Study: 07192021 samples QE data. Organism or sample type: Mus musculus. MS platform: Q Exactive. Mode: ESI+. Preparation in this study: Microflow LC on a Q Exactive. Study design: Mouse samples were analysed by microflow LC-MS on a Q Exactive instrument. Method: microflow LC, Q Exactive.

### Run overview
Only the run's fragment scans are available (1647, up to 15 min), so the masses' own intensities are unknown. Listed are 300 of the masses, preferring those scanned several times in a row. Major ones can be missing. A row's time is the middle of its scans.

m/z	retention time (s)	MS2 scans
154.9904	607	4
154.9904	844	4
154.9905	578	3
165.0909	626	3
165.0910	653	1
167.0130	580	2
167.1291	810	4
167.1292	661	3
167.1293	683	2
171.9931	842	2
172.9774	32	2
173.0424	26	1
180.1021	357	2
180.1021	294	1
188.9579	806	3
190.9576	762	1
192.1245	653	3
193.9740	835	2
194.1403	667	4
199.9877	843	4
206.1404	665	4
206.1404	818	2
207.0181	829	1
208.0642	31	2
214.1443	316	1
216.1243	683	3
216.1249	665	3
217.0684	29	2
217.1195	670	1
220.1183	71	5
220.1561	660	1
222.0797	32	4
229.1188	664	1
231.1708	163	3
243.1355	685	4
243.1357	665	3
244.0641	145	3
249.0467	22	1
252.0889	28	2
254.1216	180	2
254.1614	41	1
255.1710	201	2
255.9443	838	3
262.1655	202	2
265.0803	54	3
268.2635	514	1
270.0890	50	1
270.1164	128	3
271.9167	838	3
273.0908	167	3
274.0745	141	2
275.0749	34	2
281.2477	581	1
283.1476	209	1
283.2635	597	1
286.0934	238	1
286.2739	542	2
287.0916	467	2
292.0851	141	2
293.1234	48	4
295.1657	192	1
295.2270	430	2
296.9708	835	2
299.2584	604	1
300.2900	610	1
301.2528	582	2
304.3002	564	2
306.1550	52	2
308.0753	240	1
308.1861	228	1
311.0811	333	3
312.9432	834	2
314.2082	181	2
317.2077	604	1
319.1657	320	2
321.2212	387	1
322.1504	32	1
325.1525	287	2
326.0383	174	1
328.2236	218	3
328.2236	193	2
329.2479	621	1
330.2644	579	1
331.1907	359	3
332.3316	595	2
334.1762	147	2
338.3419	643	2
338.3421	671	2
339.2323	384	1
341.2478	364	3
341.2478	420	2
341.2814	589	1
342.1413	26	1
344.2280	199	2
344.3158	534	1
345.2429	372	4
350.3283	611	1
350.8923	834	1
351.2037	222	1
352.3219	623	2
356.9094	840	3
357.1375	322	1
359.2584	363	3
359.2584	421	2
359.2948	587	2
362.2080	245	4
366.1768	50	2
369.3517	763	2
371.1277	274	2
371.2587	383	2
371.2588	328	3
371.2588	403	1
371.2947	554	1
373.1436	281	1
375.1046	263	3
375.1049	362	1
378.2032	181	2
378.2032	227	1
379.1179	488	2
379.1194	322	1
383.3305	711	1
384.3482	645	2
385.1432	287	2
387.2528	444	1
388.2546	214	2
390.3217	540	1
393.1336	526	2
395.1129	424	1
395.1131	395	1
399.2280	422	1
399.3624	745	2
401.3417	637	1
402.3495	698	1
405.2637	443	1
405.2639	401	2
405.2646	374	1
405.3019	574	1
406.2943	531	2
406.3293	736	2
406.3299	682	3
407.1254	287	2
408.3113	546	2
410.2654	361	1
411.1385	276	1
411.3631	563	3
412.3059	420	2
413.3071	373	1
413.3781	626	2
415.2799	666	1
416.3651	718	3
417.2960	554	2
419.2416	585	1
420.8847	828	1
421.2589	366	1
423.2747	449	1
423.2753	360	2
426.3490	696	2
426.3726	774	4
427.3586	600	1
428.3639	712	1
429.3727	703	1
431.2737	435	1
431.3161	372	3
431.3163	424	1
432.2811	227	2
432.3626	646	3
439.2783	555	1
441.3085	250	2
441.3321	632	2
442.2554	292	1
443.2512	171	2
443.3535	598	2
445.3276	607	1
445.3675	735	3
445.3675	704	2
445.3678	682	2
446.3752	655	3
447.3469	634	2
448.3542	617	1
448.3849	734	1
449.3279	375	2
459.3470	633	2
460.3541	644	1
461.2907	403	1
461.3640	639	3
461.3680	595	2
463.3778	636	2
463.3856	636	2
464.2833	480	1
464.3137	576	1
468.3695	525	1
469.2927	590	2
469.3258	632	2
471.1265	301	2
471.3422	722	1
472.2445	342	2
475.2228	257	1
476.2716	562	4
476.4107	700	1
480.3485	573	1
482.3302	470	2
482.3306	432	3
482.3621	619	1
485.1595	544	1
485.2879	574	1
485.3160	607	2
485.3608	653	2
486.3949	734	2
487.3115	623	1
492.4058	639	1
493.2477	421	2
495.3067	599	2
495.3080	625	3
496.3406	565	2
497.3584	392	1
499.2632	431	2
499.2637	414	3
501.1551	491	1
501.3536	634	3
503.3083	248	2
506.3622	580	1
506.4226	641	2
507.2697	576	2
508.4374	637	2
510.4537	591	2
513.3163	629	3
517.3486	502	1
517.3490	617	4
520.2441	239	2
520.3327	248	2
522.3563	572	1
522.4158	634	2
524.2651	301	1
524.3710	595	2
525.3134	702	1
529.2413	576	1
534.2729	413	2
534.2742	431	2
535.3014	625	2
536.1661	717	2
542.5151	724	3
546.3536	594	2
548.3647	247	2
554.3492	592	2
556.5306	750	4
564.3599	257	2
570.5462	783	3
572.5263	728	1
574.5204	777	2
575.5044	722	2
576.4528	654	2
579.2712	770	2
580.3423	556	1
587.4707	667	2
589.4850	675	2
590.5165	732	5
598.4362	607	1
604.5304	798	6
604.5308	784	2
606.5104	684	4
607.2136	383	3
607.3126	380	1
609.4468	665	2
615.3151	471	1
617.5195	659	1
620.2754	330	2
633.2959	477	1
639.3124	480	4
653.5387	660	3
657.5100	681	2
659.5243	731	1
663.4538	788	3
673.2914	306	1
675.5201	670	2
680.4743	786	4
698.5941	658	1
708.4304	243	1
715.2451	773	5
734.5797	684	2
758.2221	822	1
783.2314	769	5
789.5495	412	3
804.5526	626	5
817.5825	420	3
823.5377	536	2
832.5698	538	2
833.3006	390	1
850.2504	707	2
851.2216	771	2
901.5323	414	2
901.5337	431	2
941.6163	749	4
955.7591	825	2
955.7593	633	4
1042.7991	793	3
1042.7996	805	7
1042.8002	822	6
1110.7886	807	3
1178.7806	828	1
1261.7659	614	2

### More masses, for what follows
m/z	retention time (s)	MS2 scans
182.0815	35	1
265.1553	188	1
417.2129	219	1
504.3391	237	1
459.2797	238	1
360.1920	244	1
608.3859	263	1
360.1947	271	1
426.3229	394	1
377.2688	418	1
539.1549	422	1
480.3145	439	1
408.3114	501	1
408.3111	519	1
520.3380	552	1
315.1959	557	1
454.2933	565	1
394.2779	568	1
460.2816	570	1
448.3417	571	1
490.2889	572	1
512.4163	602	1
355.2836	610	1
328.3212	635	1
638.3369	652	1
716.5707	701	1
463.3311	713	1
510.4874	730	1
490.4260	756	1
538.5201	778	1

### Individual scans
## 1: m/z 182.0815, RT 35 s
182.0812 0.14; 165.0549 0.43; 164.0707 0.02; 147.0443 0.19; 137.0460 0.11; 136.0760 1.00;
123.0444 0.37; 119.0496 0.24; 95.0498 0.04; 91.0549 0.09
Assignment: Fragments: 165.0549 C9H9O3+, 136.0760 C8H10NO+, 123.0444 C7H7O2+. Putatively Tyrosine (C9H11NO3, [M+H]+): c1cc(CC(N)C(=O)O)ccc1O. Class: Carboxylic acids and derivatives.

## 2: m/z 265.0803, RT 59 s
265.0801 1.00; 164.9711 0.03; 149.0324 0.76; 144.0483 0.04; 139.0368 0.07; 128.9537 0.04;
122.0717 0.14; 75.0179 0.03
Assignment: Assigned ions: 149.0324 C5H6N2NaO2+, 139.0368 C5H8NaO3+. Likely Thymidine, Cc1cn(C2CC(O)C(CO)O2)c(=O)[nH]c1=O (C10H14N2O5, [M+Na]+). Confidence 0.77. Class: Pyrimidine nucleosides.
Ranked candidates for C10H14N2O5 [M+Na]+:
- 77% Thymidine, Cc1cn(C2CC(O)C(CO)O2)c(=O)[nH]c1=O
- 23% something else

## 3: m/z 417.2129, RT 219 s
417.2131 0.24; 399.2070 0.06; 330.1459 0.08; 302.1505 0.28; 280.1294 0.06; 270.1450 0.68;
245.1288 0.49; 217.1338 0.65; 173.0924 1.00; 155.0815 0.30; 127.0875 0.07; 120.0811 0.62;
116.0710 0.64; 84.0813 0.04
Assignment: Assigned product ions: 270.1450 C12H20N3O4+, 217.1338 C13H17N2O+, 173.0924 C7H13N2O3+, 116.0710 C5H10NO2+. Likely NC(Cc1ccccc1)C(=O)N1CCCC1C(=O)NCC(=O)N1CCCC1C(=O)O or a close isomer (C21H28N4O5, [M+H]+). Confidence 0.75. Class: Polypeptides.

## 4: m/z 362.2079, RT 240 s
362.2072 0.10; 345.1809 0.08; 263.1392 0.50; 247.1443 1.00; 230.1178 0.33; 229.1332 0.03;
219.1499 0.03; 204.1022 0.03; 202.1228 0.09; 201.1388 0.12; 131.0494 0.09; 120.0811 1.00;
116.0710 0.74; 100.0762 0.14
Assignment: Fragment formulas: 247.1443 C14H19N2O2+, 120.0811 C8H10N+, 116.0710 C5H10NO2+. Tentatively Val-Phe-Pro, CC(C)C(N)C(=O)NC(Cc1ccccc1)C(=O)N1CCCC1C(=O)O or a related isomer (C19H27N3O4, [M+H]+). Confidence 0.52. Class: Carboxylic acids and derivatives.

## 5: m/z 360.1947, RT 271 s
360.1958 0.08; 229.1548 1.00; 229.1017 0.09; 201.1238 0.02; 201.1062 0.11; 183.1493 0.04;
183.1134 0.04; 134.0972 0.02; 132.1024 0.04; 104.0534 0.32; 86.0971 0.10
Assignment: Peaks explained: 229.1548 C11H21N2O3+, 229.1017 C10H17N2O2S+, 201.1062 C9H17N2OS+, 132.1024 C6H14NO2+, 104.0534 C4H10NS+, 86.0971 C5H12N+. Tentatively Met-Pro-Ile, CCC(C)C(NC(=O)C1CCCN1C(=O)C(N)CCSC)C(=O)O or a related isomer (C16H29N3O4S, [M+H]+). Confidence 0.52.
Ranked candidates for C16H29N3O4S [M+H]+:
- 22% Met-Pro-Ile, CCC(C)C(NC(=O)C1CCCN1C(=O)C(N)CCSC)C(=O)O
- 17% Met-Pro-Leu, CSCCC(N)C(=O)N1CCCC1C(=O)NC(CC(C)C)C(=O)O
- 61% something else

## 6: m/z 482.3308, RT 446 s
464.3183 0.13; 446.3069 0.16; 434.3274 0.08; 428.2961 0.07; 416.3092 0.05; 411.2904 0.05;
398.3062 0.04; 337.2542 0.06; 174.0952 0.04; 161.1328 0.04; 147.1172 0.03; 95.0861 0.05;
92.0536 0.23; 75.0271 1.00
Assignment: Assigned product ions: 434.3274 C26H44NO4+, 337.2542 C24H33O+, 92.0536 C3H10NS+, 75.0271 C3H7S+. [M+H]+ of C27H47NO4S; best candidate, uncertain: CSCCNC(=O)CCC(C)C1CCC2C3C(O)C(O)C4CC(O)CCC4(C)C3CCC12C. Confidence 0.57. Class: Steroids and steroid derivatives.
Ranked candidates for C27H47NO4S [M+H]+:
- 57% CSCCNC(=O)CCC(C)C1CCC2C3C(O)C(O)C4CC(O)CCC4(C)C3CCC12C
- 17% CSCCNC(=O)CCC(C)C1CCC2C3C(O)CC4CC(O)CCC4(C)C3CC(O)C12C
- 26% something else

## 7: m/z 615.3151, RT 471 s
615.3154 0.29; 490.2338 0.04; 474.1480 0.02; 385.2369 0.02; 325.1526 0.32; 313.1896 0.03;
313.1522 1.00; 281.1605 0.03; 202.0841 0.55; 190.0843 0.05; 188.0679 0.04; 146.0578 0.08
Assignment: Assigned ions: 202.0841 C10H13NNaO2+, 146.0578 C7H9NNaO+. Likely Urobilinogen, CCC1=C(C)C(Cc2[nH]c(Cc3[nH]c(CC4NC(=O)C(C)=C4CC)c(C)c3CCC(=O)O)c(CCC(=O)O)c2C)NC1=O (C33H44N4O6, [M+Na]+). Confidence 0.74. Class: Tetrapyrroles and derivatives.
Ranked candidates for C33H44N4O6 [M+Na]+:
- 74% Urobilinogen, CCC1=C(C)C(Cc2[nH]c(Cc3[nH]c(CC4NC(=O)C(C)=C4CC)c(C)c3CCC(=O)O)c(CCC(=O)O)c2C)NC1=O
- 8% CCC1=C(C)C(Cc2[nH]c(Cc3[nH]c(CC4NC(=O)C(CC)=C4C)c(C)c3CCC(=O)O)c(CCC(=O)O)c2C)NC1=O
- 18% something else

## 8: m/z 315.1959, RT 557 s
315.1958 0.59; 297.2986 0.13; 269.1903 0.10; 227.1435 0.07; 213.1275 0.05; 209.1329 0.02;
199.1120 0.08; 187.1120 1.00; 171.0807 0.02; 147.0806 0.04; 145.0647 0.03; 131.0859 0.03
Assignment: Peaks explained: 269.1903 C19H25O+, 187.1120 C13H15O+. C20H26O3, seen as [M+H]+. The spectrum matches 1,4a-dimethyl-9-oxo-7-propan-2-yl-3,4,10,10a-tetrahydro-2H-phenanthrene-1-carboxylic acid, CC(C)c1ccc2c(c1)C(=O)CC1C(C)(C(=O)O)CCCC21C (MSI level 2). (Prenol lipids)

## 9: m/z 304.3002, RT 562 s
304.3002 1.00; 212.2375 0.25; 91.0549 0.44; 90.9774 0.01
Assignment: Assigned product ions: 212.2375 C14H30N+, 91.0549 C7H7+. [M]+ of C21H38N: Benzododecinium, CCCCCCCCCCCC[N+](C)(C)Cc1ccccc1, or an isomer much like it. Confidence 0.97. Class: Benzene and substituted derivatives.

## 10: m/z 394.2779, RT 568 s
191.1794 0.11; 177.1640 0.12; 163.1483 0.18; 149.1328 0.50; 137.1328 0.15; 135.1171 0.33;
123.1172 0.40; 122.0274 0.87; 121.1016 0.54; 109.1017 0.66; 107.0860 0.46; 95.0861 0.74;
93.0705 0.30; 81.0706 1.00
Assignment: Fragment formulas: 149.1328 C11H17+, 122.0274 C3H8NO2S+, 121.1016 C9H13+, 109.1017 C8H13+, 95.0861 C7H11+, 81.0706 C6H9+. [M+H]+ of C23H39NO2S; best candidate, uncertain: S-geranylgeranyl-cysteine, CC(C)=CCCC(C)=CCCC(C)=CCCC(C)=CCSCC(N)C(=O)O. Confidence 0.59. Class: Prenol lipids.
Ranked candidates for C23H39NO2S [M+H]+:
- 59% S-geranylgeranyl-cysteine, CC(C)=CCCC(C)=CCCC(C)=CCCC(C)=CCSCC(N)C(=O)O
- 6% CC(C)=CCCC(C)=CCC(C=C(C)CCC=C(C)C)SCC(N)C(=O)O
- 5% CC(C)=CCCC(C)=CCCC(C)=CCCC(C)=CCNC(CS)C(=O)O
- 3% CC(C)=CCCC(C)=CCCC(C)=CCCC(C)=CCOC(=O)C(N)CS
- 27% something else

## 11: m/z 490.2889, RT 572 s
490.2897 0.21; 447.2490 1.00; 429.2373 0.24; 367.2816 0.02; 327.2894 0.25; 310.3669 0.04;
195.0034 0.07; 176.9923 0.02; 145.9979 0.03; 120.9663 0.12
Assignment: Peaks explained: 447.2490 C20H41NaO7P+, 429.2373 C20H39NaO6P+, 327.2894 C20H39O3+. Tentatively the lipid LPE 17:0 (C22H46NO7P, [M+Na]+). Confidence 0.97.

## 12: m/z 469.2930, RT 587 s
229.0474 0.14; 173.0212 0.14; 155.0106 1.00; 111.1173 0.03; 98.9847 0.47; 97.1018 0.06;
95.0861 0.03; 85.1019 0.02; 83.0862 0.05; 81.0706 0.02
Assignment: Fragments: 229.0474 C6H14O7P+, 173.0212 C3H10O6P+, 155.0106 C3H8O5P+, 98.9847 H4O4P+, 97.1018 C7H13+, 83.0862 C6H11+. [M+H]+ of LPG O-16:1, C22H45O8P. Confidence 0.92.

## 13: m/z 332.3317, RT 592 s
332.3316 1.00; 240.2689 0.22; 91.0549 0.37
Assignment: [M]+ of C23H42N: Benzyl-dimethyl-tetradecylammonium, CCCCCCCCCCCCCC[N+](C)(C)Cc1ccccc1, or an isomer much like it. Confidence 0.97. Class: Benzene and substituted derivatives.

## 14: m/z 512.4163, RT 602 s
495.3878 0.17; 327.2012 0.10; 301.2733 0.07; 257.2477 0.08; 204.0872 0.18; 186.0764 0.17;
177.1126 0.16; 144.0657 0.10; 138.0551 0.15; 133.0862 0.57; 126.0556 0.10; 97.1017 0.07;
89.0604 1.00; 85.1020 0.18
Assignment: Assigned ions: 204.0872 C8H14NO5+, 133.0862 C6H13O3+, 89.0604 C4H9O2+, 85.1020 C6H13+. Tentatively Dodecylheptaglycol, CCCCCCCCCCCCOCCOCCOCCOCCOCCOCCOCCO or a related isomer (C26H54O8, [M+NH4]+). Confidence 0.67. Class: Organooxygen compounds.

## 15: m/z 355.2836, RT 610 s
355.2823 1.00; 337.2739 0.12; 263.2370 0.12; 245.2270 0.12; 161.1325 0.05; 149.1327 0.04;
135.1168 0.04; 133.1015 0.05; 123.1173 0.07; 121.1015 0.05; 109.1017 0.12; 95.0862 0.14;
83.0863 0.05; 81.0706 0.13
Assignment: Assigned product ions: 337.2739 C21H37O3+, 263.2370 C18H31O+, 245.2270 C18H29+, 109.1017 C8H13+, 95.0862 C7H11+, 81.0706 C6H9+. [M+H]+ of MG 18:2, C21H38O4; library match, given at the level the spectrum supports. Double-bond position and branching are not determined. Belongs to monoacylglycerol.

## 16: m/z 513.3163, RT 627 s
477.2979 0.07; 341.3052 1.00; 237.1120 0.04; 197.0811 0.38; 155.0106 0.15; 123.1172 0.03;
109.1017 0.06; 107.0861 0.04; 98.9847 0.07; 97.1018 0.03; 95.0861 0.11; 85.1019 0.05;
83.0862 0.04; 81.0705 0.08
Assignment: Fragment formulas: 341.3052 C21H41O3+, 197.0811 C10H13O4+. Tentatively the lipid LPG 18:0 (C24H49O9P, [M+H]+). Confidence 0.68.

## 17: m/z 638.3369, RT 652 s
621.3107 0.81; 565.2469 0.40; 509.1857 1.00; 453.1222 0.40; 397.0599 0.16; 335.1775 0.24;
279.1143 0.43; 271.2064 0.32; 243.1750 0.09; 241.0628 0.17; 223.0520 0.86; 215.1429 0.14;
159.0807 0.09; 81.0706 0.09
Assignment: Mass differences fit NH3 to 621.3107. Assigned product ions: 509.1857 C25H35O7P2+, 223.0520 C11H12O3P+. [M+NH4]+ of C33H50O7P2; best candidate, uncertain: CC(C)(C)c1ccc(OP2OCC3(CO2)COP(=O)(Oc2ccc(C(C)(C)C)cc2C(C)(C)C)OC3)c(C(C)(C)C)c1. Confidence 0.53.
Ranked candidates for C33H50O7P2 [M+NH4]+:
- 53% CC(C)(C)c1ccc(OP2OCC3(CO2)COP(=O)(Oc2ccc(C(C)(C)C)cc2C(C)(C)C)OC3)c(C(C)(C)C)c1
- 47% something else

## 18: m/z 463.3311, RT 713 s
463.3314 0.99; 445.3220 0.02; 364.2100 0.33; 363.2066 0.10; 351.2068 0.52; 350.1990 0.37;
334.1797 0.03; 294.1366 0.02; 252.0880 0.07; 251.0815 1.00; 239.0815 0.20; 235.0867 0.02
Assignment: Peaks explained: 351.2068 C22H27N2O2+, 251.0815 C15H11N2O2+. Tentatively 1,4-bis(octylamino)anthracene-9,10-dione, CCCCCCCCNc1ccc(NCCCCCCCC)c2c1C(=O)c1ccccc1C2=O or a related isomer (C30H42N2O2, [M+H]+). Confidence 0.53. Class: Anthracenes.
Ranked candidates for C30H42N2O2 [M+H]+:
- 26% 1,4-bis(octylamino)anthracene-9,10-dione, CCCCCCCCNc1ccc(NCCCCCCCC)c2c1C(=O)c1ccccc1C2=O
- 26% 1,4-bis(2-ethylhexylamino)anthracene-9,10-dione, CCCCC(CC)CNc1ccc(NCC(CC)CCCC)c2c1C(=O)c1ccccc1C2=O
- 48% something else

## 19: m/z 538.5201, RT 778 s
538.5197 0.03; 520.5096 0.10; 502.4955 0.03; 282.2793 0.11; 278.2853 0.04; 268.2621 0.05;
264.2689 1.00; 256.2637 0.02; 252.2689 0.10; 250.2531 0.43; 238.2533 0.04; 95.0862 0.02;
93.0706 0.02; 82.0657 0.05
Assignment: Peaks explained: 282.2793 C18H36NO+, 264.2689 C18H34N+, 250.2531 C17H32N+. [M+H]+ of Cer 34:1;O2, C34H67NO3 (rule-based lipid annotation).

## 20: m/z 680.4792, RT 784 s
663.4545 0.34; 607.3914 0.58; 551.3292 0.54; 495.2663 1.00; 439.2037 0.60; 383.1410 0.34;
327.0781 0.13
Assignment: Mass differences fit NH3 to 663.4545. Assigned ions: 495.2663 C30H40O4P+, 439.2037 C26H32O4P+. Likely Tris(2,4-di-tert-butylphenyl)phosphate, CC(C)(C)c1ccc(OP(=O)(Oc2ccc(C(C)(C)C)cc2C(C)(C)C)Oc2ccc(C(C)(C)C)cc2C(C)(C)C)c(C(C)(C)C)c1 (C42H63O4P, [M+NH4]+). Confidence 0.84. Class: Organic phosphoric acids and derivatives.
Ranked candidates for C42H63O4P [M+NH4]+:
- 84% Tris(2,4-di-tert-butylphenyl)phosphate, CC(C)(C)c1ccc(OP(=O)(Oc2ccc(C(C)(C)C)cc2C(C)(C)C)Oc2ccc(C(C)(C)C)cc2C(C)(C)C)c(C(C)(C)C)c1
- 16% something else

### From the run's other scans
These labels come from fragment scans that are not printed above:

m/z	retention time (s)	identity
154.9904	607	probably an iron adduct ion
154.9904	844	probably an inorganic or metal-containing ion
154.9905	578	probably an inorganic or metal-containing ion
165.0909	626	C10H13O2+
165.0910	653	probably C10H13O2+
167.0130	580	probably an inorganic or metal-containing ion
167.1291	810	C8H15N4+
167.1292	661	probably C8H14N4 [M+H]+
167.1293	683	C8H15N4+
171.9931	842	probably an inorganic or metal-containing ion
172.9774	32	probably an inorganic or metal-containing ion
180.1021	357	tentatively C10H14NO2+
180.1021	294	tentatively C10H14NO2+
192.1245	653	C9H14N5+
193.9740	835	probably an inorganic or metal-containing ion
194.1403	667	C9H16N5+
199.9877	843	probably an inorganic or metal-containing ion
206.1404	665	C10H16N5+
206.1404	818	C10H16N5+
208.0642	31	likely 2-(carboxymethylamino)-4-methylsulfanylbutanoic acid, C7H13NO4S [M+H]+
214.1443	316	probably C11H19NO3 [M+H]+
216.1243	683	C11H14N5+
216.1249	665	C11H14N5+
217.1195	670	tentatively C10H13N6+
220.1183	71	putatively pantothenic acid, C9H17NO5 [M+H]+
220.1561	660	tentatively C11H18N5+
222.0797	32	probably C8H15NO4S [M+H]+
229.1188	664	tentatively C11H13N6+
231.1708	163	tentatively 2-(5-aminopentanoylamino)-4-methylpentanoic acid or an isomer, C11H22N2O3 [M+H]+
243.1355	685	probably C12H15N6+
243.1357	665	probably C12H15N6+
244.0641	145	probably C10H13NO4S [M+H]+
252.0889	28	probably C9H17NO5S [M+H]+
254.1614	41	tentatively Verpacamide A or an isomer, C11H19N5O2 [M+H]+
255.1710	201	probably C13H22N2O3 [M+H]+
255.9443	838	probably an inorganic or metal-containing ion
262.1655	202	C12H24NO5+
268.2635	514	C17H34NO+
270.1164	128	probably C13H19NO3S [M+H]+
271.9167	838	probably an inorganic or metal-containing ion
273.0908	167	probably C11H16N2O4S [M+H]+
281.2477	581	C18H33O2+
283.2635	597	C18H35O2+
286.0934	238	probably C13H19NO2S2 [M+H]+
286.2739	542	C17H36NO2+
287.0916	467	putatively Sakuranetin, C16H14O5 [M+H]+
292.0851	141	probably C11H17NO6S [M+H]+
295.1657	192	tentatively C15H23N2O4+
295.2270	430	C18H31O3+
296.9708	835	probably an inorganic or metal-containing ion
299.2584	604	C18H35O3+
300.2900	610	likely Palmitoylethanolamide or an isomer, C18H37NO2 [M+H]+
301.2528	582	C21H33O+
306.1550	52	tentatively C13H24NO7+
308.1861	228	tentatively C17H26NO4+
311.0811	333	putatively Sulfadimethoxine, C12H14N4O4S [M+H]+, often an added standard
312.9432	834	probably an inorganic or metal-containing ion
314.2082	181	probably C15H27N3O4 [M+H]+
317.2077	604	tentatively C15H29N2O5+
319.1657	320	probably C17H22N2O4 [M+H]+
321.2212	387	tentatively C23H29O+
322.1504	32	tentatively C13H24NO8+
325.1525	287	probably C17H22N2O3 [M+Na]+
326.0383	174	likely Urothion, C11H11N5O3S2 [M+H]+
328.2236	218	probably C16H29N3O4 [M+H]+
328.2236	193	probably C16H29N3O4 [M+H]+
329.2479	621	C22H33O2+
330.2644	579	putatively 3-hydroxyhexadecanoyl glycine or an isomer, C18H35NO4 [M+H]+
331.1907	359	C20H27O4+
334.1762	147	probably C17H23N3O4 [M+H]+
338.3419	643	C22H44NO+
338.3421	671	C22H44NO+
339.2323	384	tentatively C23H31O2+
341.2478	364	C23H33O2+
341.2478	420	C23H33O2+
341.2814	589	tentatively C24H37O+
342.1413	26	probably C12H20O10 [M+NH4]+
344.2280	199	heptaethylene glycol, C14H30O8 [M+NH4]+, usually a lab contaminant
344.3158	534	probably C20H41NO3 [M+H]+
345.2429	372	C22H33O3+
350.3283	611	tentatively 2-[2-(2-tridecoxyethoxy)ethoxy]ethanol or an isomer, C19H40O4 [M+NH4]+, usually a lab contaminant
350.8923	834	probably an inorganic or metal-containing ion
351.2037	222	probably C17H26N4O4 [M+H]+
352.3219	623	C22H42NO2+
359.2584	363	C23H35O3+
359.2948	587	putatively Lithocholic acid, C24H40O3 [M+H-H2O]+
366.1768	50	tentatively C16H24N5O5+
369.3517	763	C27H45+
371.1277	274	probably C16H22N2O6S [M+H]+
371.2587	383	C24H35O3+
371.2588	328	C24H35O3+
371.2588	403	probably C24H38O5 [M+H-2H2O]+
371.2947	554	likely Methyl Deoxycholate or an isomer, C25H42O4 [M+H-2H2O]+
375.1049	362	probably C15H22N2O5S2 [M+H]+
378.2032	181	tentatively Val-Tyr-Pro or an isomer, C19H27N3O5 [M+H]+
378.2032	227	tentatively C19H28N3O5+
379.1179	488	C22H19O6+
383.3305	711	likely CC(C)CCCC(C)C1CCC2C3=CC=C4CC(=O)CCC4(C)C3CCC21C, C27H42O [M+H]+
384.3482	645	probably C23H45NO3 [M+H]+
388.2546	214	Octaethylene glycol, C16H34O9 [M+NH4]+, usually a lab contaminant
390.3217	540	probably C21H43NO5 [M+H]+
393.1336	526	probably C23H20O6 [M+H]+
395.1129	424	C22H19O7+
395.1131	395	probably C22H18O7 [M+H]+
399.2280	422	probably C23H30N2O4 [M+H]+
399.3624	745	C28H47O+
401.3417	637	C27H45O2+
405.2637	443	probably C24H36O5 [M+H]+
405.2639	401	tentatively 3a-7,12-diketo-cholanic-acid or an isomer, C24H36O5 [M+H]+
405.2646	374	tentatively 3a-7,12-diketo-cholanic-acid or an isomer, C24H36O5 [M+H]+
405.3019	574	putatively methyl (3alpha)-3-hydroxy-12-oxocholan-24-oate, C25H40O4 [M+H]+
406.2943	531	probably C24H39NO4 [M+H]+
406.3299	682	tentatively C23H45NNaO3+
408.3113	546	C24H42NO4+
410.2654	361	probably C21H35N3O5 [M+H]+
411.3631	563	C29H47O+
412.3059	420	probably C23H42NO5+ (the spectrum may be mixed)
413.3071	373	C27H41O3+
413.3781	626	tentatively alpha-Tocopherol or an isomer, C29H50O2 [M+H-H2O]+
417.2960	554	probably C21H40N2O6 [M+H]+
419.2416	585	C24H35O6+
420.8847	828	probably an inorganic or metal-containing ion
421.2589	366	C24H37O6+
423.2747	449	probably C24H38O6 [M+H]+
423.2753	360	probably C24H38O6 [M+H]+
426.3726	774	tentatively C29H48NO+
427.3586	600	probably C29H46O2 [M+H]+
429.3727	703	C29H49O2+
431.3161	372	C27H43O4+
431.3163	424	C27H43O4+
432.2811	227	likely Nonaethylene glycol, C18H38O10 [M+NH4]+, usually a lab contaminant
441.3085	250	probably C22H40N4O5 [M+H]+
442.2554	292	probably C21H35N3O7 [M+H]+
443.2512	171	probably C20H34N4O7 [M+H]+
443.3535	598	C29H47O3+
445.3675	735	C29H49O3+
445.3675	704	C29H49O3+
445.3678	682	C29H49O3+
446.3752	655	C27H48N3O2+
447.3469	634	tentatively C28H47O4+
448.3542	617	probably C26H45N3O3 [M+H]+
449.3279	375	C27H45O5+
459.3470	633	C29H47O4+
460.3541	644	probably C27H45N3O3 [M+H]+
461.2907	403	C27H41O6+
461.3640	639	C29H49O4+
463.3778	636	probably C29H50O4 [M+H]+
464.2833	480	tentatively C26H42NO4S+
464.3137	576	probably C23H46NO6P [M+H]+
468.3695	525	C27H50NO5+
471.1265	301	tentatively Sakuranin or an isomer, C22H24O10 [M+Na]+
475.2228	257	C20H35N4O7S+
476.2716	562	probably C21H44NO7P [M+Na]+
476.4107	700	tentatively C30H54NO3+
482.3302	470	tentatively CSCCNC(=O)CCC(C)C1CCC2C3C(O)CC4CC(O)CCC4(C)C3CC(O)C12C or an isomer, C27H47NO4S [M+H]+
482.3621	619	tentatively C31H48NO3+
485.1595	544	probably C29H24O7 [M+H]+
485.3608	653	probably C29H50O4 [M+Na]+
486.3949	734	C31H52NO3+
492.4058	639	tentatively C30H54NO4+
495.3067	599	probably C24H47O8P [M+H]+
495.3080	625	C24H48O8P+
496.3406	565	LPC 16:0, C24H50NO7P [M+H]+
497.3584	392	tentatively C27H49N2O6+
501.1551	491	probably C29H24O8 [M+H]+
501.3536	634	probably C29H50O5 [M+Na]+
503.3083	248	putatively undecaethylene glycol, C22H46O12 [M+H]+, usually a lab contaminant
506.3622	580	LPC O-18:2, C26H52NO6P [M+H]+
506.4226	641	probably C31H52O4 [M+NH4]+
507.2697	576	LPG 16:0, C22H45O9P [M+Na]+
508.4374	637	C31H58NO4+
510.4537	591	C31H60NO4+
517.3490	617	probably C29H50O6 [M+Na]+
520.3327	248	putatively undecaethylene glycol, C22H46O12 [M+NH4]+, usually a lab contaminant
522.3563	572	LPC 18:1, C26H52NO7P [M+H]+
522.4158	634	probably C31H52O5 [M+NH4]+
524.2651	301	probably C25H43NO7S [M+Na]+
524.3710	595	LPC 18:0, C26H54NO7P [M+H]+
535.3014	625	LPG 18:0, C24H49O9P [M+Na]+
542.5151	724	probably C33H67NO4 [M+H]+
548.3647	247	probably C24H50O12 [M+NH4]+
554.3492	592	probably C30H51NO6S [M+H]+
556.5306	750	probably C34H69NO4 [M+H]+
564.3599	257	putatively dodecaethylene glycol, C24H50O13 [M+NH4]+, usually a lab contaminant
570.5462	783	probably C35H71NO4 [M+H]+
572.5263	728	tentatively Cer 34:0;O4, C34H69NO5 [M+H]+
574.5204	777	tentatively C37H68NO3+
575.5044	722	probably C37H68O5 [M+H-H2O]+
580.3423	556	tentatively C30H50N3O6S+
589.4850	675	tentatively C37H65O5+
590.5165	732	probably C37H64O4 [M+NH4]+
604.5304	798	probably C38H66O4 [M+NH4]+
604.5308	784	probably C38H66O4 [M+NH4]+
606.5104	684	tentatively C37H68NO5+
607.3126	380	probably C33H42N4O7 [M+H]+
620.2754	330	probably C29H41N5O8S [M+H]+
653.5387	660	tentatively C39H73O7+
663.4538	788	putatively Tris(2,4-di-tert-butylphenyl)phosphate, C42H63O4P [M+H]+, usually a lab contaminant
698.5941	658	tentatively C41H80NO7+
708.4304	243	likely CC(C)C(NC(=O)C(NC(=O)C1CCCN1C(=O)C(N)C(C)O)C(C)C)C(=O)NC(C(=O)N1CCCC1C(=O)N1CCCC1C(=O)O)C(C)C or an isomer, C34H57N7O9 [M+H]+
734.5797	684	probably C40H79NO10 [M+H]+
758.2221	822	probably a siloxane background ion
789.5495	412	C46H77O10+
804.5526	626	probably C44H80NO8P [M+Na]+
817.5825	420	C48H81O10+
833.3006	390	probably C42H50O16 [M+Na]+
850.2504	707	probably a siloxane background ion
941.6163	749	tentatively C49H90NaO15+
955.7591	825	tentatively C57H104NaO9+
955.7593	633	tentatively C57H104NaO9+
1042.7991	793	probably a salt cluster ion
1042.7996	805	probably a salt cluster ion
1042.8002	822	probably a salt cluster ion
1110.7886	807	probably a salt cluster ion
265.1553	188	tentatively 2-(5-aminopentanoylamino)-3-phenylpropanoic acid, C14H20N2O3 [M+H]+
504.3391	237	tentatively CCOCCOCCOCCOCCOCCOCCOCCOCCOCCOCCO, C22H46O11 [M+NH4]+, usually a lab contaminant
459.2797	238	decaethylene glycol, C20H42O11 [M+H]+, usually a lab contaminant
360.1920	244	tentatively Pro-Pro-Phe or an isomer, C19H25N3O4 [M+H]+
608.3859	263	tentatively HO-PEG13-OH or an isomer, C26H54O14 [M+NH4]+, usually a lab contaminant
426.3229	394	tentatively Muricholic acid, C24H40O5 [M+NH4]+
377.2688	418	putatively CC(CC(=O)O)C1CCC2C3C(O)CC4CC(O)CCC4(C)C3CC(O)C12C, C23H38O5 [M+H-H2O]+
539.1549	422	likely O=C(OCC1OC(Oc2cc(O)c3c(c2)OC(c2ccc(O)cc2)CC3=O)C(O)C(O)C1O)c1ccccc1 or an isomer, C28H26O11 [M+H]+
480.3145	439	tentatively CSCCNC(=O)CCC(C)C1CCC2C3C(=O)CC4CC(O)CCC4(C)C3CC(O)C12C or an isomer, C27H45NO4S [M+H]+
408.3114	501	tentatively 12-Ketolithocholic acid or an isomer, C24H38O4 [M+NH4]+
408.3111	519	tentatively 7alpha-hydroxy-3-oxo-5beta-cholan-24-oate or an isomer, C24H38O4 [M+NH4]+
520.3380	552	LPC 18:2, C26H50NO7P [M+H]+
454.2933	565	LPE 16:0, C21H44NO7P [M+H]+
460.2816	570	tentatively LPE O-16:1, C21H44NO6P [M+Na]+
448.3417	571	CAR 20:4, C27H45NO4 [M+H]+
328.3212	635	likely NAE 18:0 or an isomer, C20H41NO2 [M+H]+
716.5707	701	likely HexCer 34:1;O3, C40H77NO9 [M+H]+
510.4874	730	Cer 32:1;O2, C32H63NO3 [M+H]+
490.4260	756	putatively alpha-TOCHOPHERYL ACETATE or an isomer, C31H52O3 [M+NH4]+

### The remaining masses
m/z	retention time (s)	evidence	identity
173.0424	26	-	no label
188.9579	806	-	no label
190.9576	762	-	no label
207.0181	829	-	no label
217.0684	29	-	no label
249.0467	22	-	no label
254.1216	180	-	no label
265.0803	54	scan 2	likely Thymidine, C10H14N2O5 [M+Na]+
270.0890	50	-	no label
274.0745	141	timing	probably [M+H-H2O]+ of the molecule that gives 292.0851 (C11H17NO6S)
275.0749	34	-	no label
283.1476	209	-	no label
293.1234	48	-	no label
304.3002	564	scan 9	Benzododecinium or an isomer, C21H38N [M]+, usually a lab contaminant
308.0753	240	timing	probably [M+Na]+ of the molecule that gives 286.0934 (C13H19NO2S2)
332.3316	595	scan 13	Benzyl-dimethyl-tetradecylammonium or an isomer, C23H42N [M]+, usually a lab contaminant
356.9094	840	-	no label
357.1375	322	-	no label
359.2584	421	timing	probably [M+H-2H2O]+ of the molecule that gives 377.2688 (C23H38O5)
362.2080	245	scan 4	tentatively Val-Phe-Pro or an isomer, C19H27N3O4 [M+H]+
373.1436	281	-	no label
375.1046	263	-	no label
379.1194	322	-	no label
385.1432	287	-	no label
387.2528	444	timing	probably [M+H-H2O]+ of the molecule that gives 405.2637 (C24H36O5)
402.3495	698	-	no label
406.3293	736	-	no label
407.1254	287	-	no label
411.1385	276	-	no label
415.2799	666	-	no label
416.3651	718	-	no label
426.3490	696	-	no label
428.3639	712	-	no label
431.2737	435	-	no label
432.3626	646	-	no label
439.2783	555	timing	probably [M+Na]+ of the molecule that gives 417.2960 (C21H40N2O6)
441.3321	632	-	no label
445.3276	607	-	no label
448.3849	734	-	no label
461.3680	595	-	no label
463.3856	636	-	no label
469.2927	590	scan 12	LPG O-16:1, C22H45O8P [M+H]+
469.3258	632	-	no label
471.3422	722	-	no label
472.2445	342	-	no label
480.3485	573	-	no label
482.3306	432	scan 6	tentatively CSCCNC(=O)CCC(C)C1CCC2C3C(O)C(O)C4CC(O)CCC4(C)C3CCC12C, C27H47NO4S [M+H]+
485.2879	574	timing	probably [M+H]+ of the molecule that gives 507.2697 (LPG 16:0)
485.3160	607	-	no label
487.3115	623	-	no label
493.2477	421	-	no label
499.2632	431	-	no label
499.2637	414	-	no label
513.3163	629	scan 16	tentatively LPG 18:0, C24H49O9P [M+H]+
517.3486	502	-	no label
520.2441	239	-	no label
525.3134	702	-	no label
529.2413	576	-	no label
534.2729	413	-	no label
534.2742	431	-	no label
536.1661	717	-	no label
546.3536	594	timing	probably [M+Na]+ of the molecule that gives 524.3710 (LPC 18:0)
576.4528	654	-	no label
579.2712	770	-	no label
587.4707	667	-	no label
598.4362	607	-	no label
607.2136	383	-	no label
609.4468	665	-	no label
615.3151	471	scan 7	likely Urobilinogen, C33H44N4O6 [M+Na]+
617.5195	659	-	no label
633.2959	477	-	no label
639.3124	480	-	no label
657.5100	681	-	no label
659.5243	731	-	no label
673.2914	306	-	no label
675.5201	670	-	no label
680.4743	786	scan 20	likely Tris(2,4-di-tert-butylphenyl)phosphate, C42H63O4P [M+NH4]+, usually a lab contaminant
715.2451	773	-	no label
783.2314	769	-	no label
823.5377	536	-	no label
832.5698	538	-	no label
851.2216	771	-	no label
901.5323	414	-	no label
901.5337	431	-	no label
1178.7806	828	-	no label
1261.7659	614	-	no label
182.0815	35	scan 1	putatively Tyrosine, C9H11NO3 [M+H]+
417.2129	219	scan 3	likely NC(Cc1ccccc1)C(=O)N1CCCC1C(=O)NCC(=O)N1CCCC1C(=O)O or an isomer, C21H28N4O5 [M+H]+
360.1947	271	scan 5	tentatively Met-Pro-Ile or an isomer, C16H29N3O4S [M+H]+
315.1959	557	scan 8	putatively 1,4a-dimethyl-9-oxo-7-propan-2-yl-3,4,10,10a-tetrahydro-2H-phenanthrene-1-carboxylic acid, C20H26O3 [M+H]+
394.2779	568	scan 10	tentatively S-geranylgeranyl-cysteine, C23H39NO2S [M+H]+
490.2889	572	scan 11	tentatively LPE 17:0, C22H46NO7P [M+Na]+
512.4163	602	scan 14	tentatively Dodecylheptaglycol or an isomer, C26H54O8 [M+NH4]+, usually a lab contaminant
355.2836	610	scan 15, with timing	putatively MG 18:2, C21H38O4 [M+H]+, though it may just be [M+Na]+ of the molecule that gives 350.3283 (tentatively 2-[2-(2-tridecoxyethoxy)ethoxy]ethanol or an isomer), usually a lab contaminant
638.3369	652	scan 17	tentatively CC(C)(C)c1ccc(OP2OCC3(CO2)COP(=O)(Oc2ccc(C(C)(C)C)cc2C(C)(C)C)OC3)c(C(C)(C)C)c1, C33H50O7P2 [M+NH4]+, usually a lab contaminant
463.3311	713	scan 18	tentatively 1,4-bis(octylamino)anthracene-9,10-dione or an isomer, C30H42N2O2 [M+H]+, usually a lab contaminant
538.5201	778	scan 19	Cer 34:1;O2, C34H67NO3 [M+H]+

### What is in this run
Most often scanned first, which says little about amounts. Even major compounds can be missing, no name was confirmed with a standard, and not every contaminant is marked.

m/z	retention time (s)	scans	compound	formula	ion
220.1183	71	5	putatively pantothenic acid	C9H17NO5	[M+H]+
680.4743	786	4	likely Tris(2,4-di-tert-butylphenyl)phosphate, usually a lab contaminant	C42H63O4P	[M+NH4]+
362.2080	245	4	tentatively Val-Phe-Pro or an isomer	C19H27N3O4	[M+H]+
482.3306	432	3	tentatively CSCCNC(=O)CCC(C)C1CCC2C3C(O)C(O)C4CC(O)CCC4(C)C3CCC12C	C27H47NO4S	[M+H]+
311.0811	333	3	putatively Sulfadimethoxine, often an added standard	C12H14N4O4S	[M+H]+
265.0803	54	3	likely Thymidine	C10H14N2O5	[M+Na]+
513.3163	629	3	tentatively LPG 18:0	C24H49O9P	[M+H]+
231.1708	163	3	tentatively 2-(5-aminopentanoylamino)-4-methylpentanoic acid or an isomer	C11H22N2O3	[M+H]+
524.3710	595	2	LPC 18:0	C26H54NO7P	[M+H]+
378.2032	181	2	tentatively Val-Tyr-Pro or an isomer	C19H27N3O5	[M+H]+
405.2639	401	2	tentatively 3a-7,12-diketo-cholanic-acid or an isomer	C24H36O5	[M+H]+
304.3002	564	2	Benzododecinium or an isomer, usually a lab contaminant	C21H38N	[M]+
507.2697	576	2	LPG 16:0	C22H45O9P	[M+Na]+
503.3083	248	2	putatively undecaethylene glycol, usually a lab contaminant	C22H46O12	[M+H]+
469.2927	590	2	LPG O-16:1	C22H45O8P	[M+H]+
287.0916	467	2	putatively Sakuranetin	C16H14O5	[M+H]+
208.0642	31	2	likely 2-(carboxymethylamino)-4-methylsulfanylbutanoic acid	C7H13NO4S	[M+H]+
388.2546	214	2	Octaethylene glycol, usually a lab contaminant	C16H34O9	[M+NH4]+
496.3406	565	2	LPC 16:0	C24H50NO7P	[M+H]+
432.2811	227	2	likely Nonaethylene glycol, usually a lab contaminant	C18H38O10	[M+NH4]+
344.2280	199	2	heptaethylene glycol, usually a lab contaminant	C14H30O8	[M+NH4]+
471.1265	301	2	tentatively Sakuranin or an isomer	C22H24O10	[M+Na]+
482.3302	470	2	tentatively CSCCNC(=O)CCC(C)C1CCC2C3C(O)CC4CC(O)CCC4(C)C3CC(O)C12C or an isomer	C27H47NO4S	[M+H]+
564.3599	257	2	putatively dodecaethylene glycol, usually a lab contaminant	C24H50O13	[M+NH4]+
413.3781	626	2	tentatively alpha-Tocopherol or an isomer	C29H50O2	[M+H-H2O]+
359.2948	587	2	putatively Lithocholic acid	C24H40O3	[M+H-H2O]+
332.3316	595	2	Benzyl-dimethyl-tetradecylammonium or an isomer, usually a lab contaminant	C23H42N	[M]+
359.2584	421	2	putatively CC(CC(=O)O)C1CCC2C3C(O)CC4CC(O)CCC4(C)C3CC(O)C12C	C23H38O5	probably [M+H-2H2O]+
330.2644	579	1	putatively 3-hydroxyhexadecanoyl glycine or an isomer	C18H35NO4	[M+H]+
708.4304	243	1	likely CC(C)C(NC(=O)C(NC(=O)C1CCCN1C(=O)C(N)C(C)O)C(C)C)C(=O)NC(C(=O)N1CCCC1C(=O)N1CCCC1C(=O)O)C(C)C or an isomer	C34H57N7O9	[M+H]+
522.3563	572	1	LPC 18:1	C26H52NO7P	[M+H]+
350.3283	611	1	tentatively 2-[2-(2-tridecoxyethoxy)ethoxy]ethanol or an isomer, usually a lab contaminant	C19H40O4	[M+NH4]+
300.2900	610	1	likely Palmitoylethanolamide or an isomer	C18H37NO2	[M+H]+
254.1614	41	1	tentatively Verpacamide A or an isomer	C11H19N5O2	[M+H]+
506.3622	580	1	LPC O-18:2	C26H52NO6P	[M+H]+
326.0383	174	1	likely Urothion	C11H11N5O3S2	[M+H]+
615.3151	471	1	likely Urobilinogen	C33H44N4O6	[M+Na]+
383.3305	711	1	likely CC(C)CCCC(C)C1CCC2C3=CC=C4CC(=O)CCC4(C)C3CCC21C	C27H42O	[M+H]+
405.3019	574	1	putatively methyl (3alpha)-3-hydroxy-12-oxocholan-24-oate	C25H40O4	[M+H]+
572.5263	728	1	tentatively Cer 34:0;O4	C34H69NO5	[M+H]+
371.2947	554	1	likely Methyl Deoxycholate or an isomer	C25H42O4	[M+H-2H2O]+
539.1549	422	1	likely O=C(OCC1OC(Oc2cc(O)c3c(c2)OC(c2ccc(O)cc2)CC3=O)C(O)C(O)C1O)c1ccccc1 or an isomer	C28H26O11	[M+H]+
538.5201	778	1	Cer 34:1;O2	C34H67NO3	[M+H]+
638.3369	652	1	tentatively CC(C)(C)c1ccc(OP2OCC3(CO2)COP(=O)(Oc2ccc(C(C)(C)C)cc2C(C)(C)C)OC3)c(C(C)(C)C)c1, usually a lab contaminant	C33H50O7P2	[M+NH4]+
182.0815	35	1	putatively Tyrosine	C9H11NO3	[M+H]+
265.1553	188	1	tentatively 2-(5-aminopentanoylamino)-3-phenylpropanoic acid	C14H20N2O3	[M+H]+
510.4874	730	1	Cer 32:1;O2	C32H63NO3	[M+H]+
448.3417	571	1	CAR 20:4	C27H45NO4	[M+H]+
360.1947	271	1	tentatively Met-Pro-Ile or an isomer	C16H29N3O4S	[M+H]+
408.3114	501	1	tentatively 12-Ketolithocholic acid or an isomer	C24H38O4	[M+NH4]+
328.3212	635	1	likely NAE 18:0 or an isomer	C20H41NO2	[M+H]+
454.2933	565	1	LPE 16:0	C21H44NO7P	[M+H]+
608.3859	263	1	tentatively HO-PEG13-OH or an isomer, usually a lab contaminant	C26H54O14	[M+NH4]+
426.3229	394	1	tentatively Muricholic acid	C24H40O5	[M+NH4]+
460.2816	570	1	tentatively LPE O-16:1	C21H44NO6P	[M+Na]+
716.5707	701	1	likely HexCer 34:1;O3	C40H77NO9	[M+H]+
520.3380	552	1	LPC 18:2	C26H50NO7P	[M+H]+
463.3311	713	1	tentatively 1,4-bis(octylamino)anthracene-9,10-dione or an isomer, usually a lab contaminant	C30H42N2O2	[M+H]+
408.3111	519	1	tentatively 7alpha-hydroxy-3-oxo-5beta-cholan-24-oate or an isomer	C24H38O4	[M+NH4]+
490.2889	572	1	tentatively LPE 17:0	C22H46NO7P	[M+Na]+
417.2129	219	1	likely NC(Cc1ccccc1)C(=O)N1CCCC1C(=O)NCC(=O)N1CCCC1C(=O)O or an isomer	C21H28N4O5	[M+H]+
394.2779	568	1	tentatively S-geranylgeranyl-cysteine	C23H39NO2S	[M+H]+
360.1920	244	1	tentatively Pro-Pro-Phe or an isomer	C19H25N3O4	[M+H]+
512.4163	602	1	tentatively Dodecylheptaglycol or an isomer, usually a lab contaminant	C26H54O8	[M+NH4]+
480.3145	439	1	tentatively CSCCNC(=O)CCC(C)C1CCC2C3C(=O)CC4CC(O)CCC4(C)C3CC(O)C12C or an isomer	C27H45NO4S	[M+H]+
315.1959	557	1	putatively 1,4a-dimethyl-9-oxo-7-propan-2-yl-3,4,10,10a-tetrahydro-2H-phenanthrene-1-carboxylic acid	C20H26O3	[M+H]+
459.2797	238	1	decaethylene glycol, usually a lab contaminant	C20H42O11	[M+H]+
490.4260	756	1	putatively alpha-TOCHOPHERYL ACETATE or an isomer	C31H52O3	[M+NH4]+
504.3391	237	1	tentatively CCOCCOCCOCCOCCOCCOCCOCCOCCOCCOCCO, usually a lab contaminant	C22H46O11	[M+NH4]+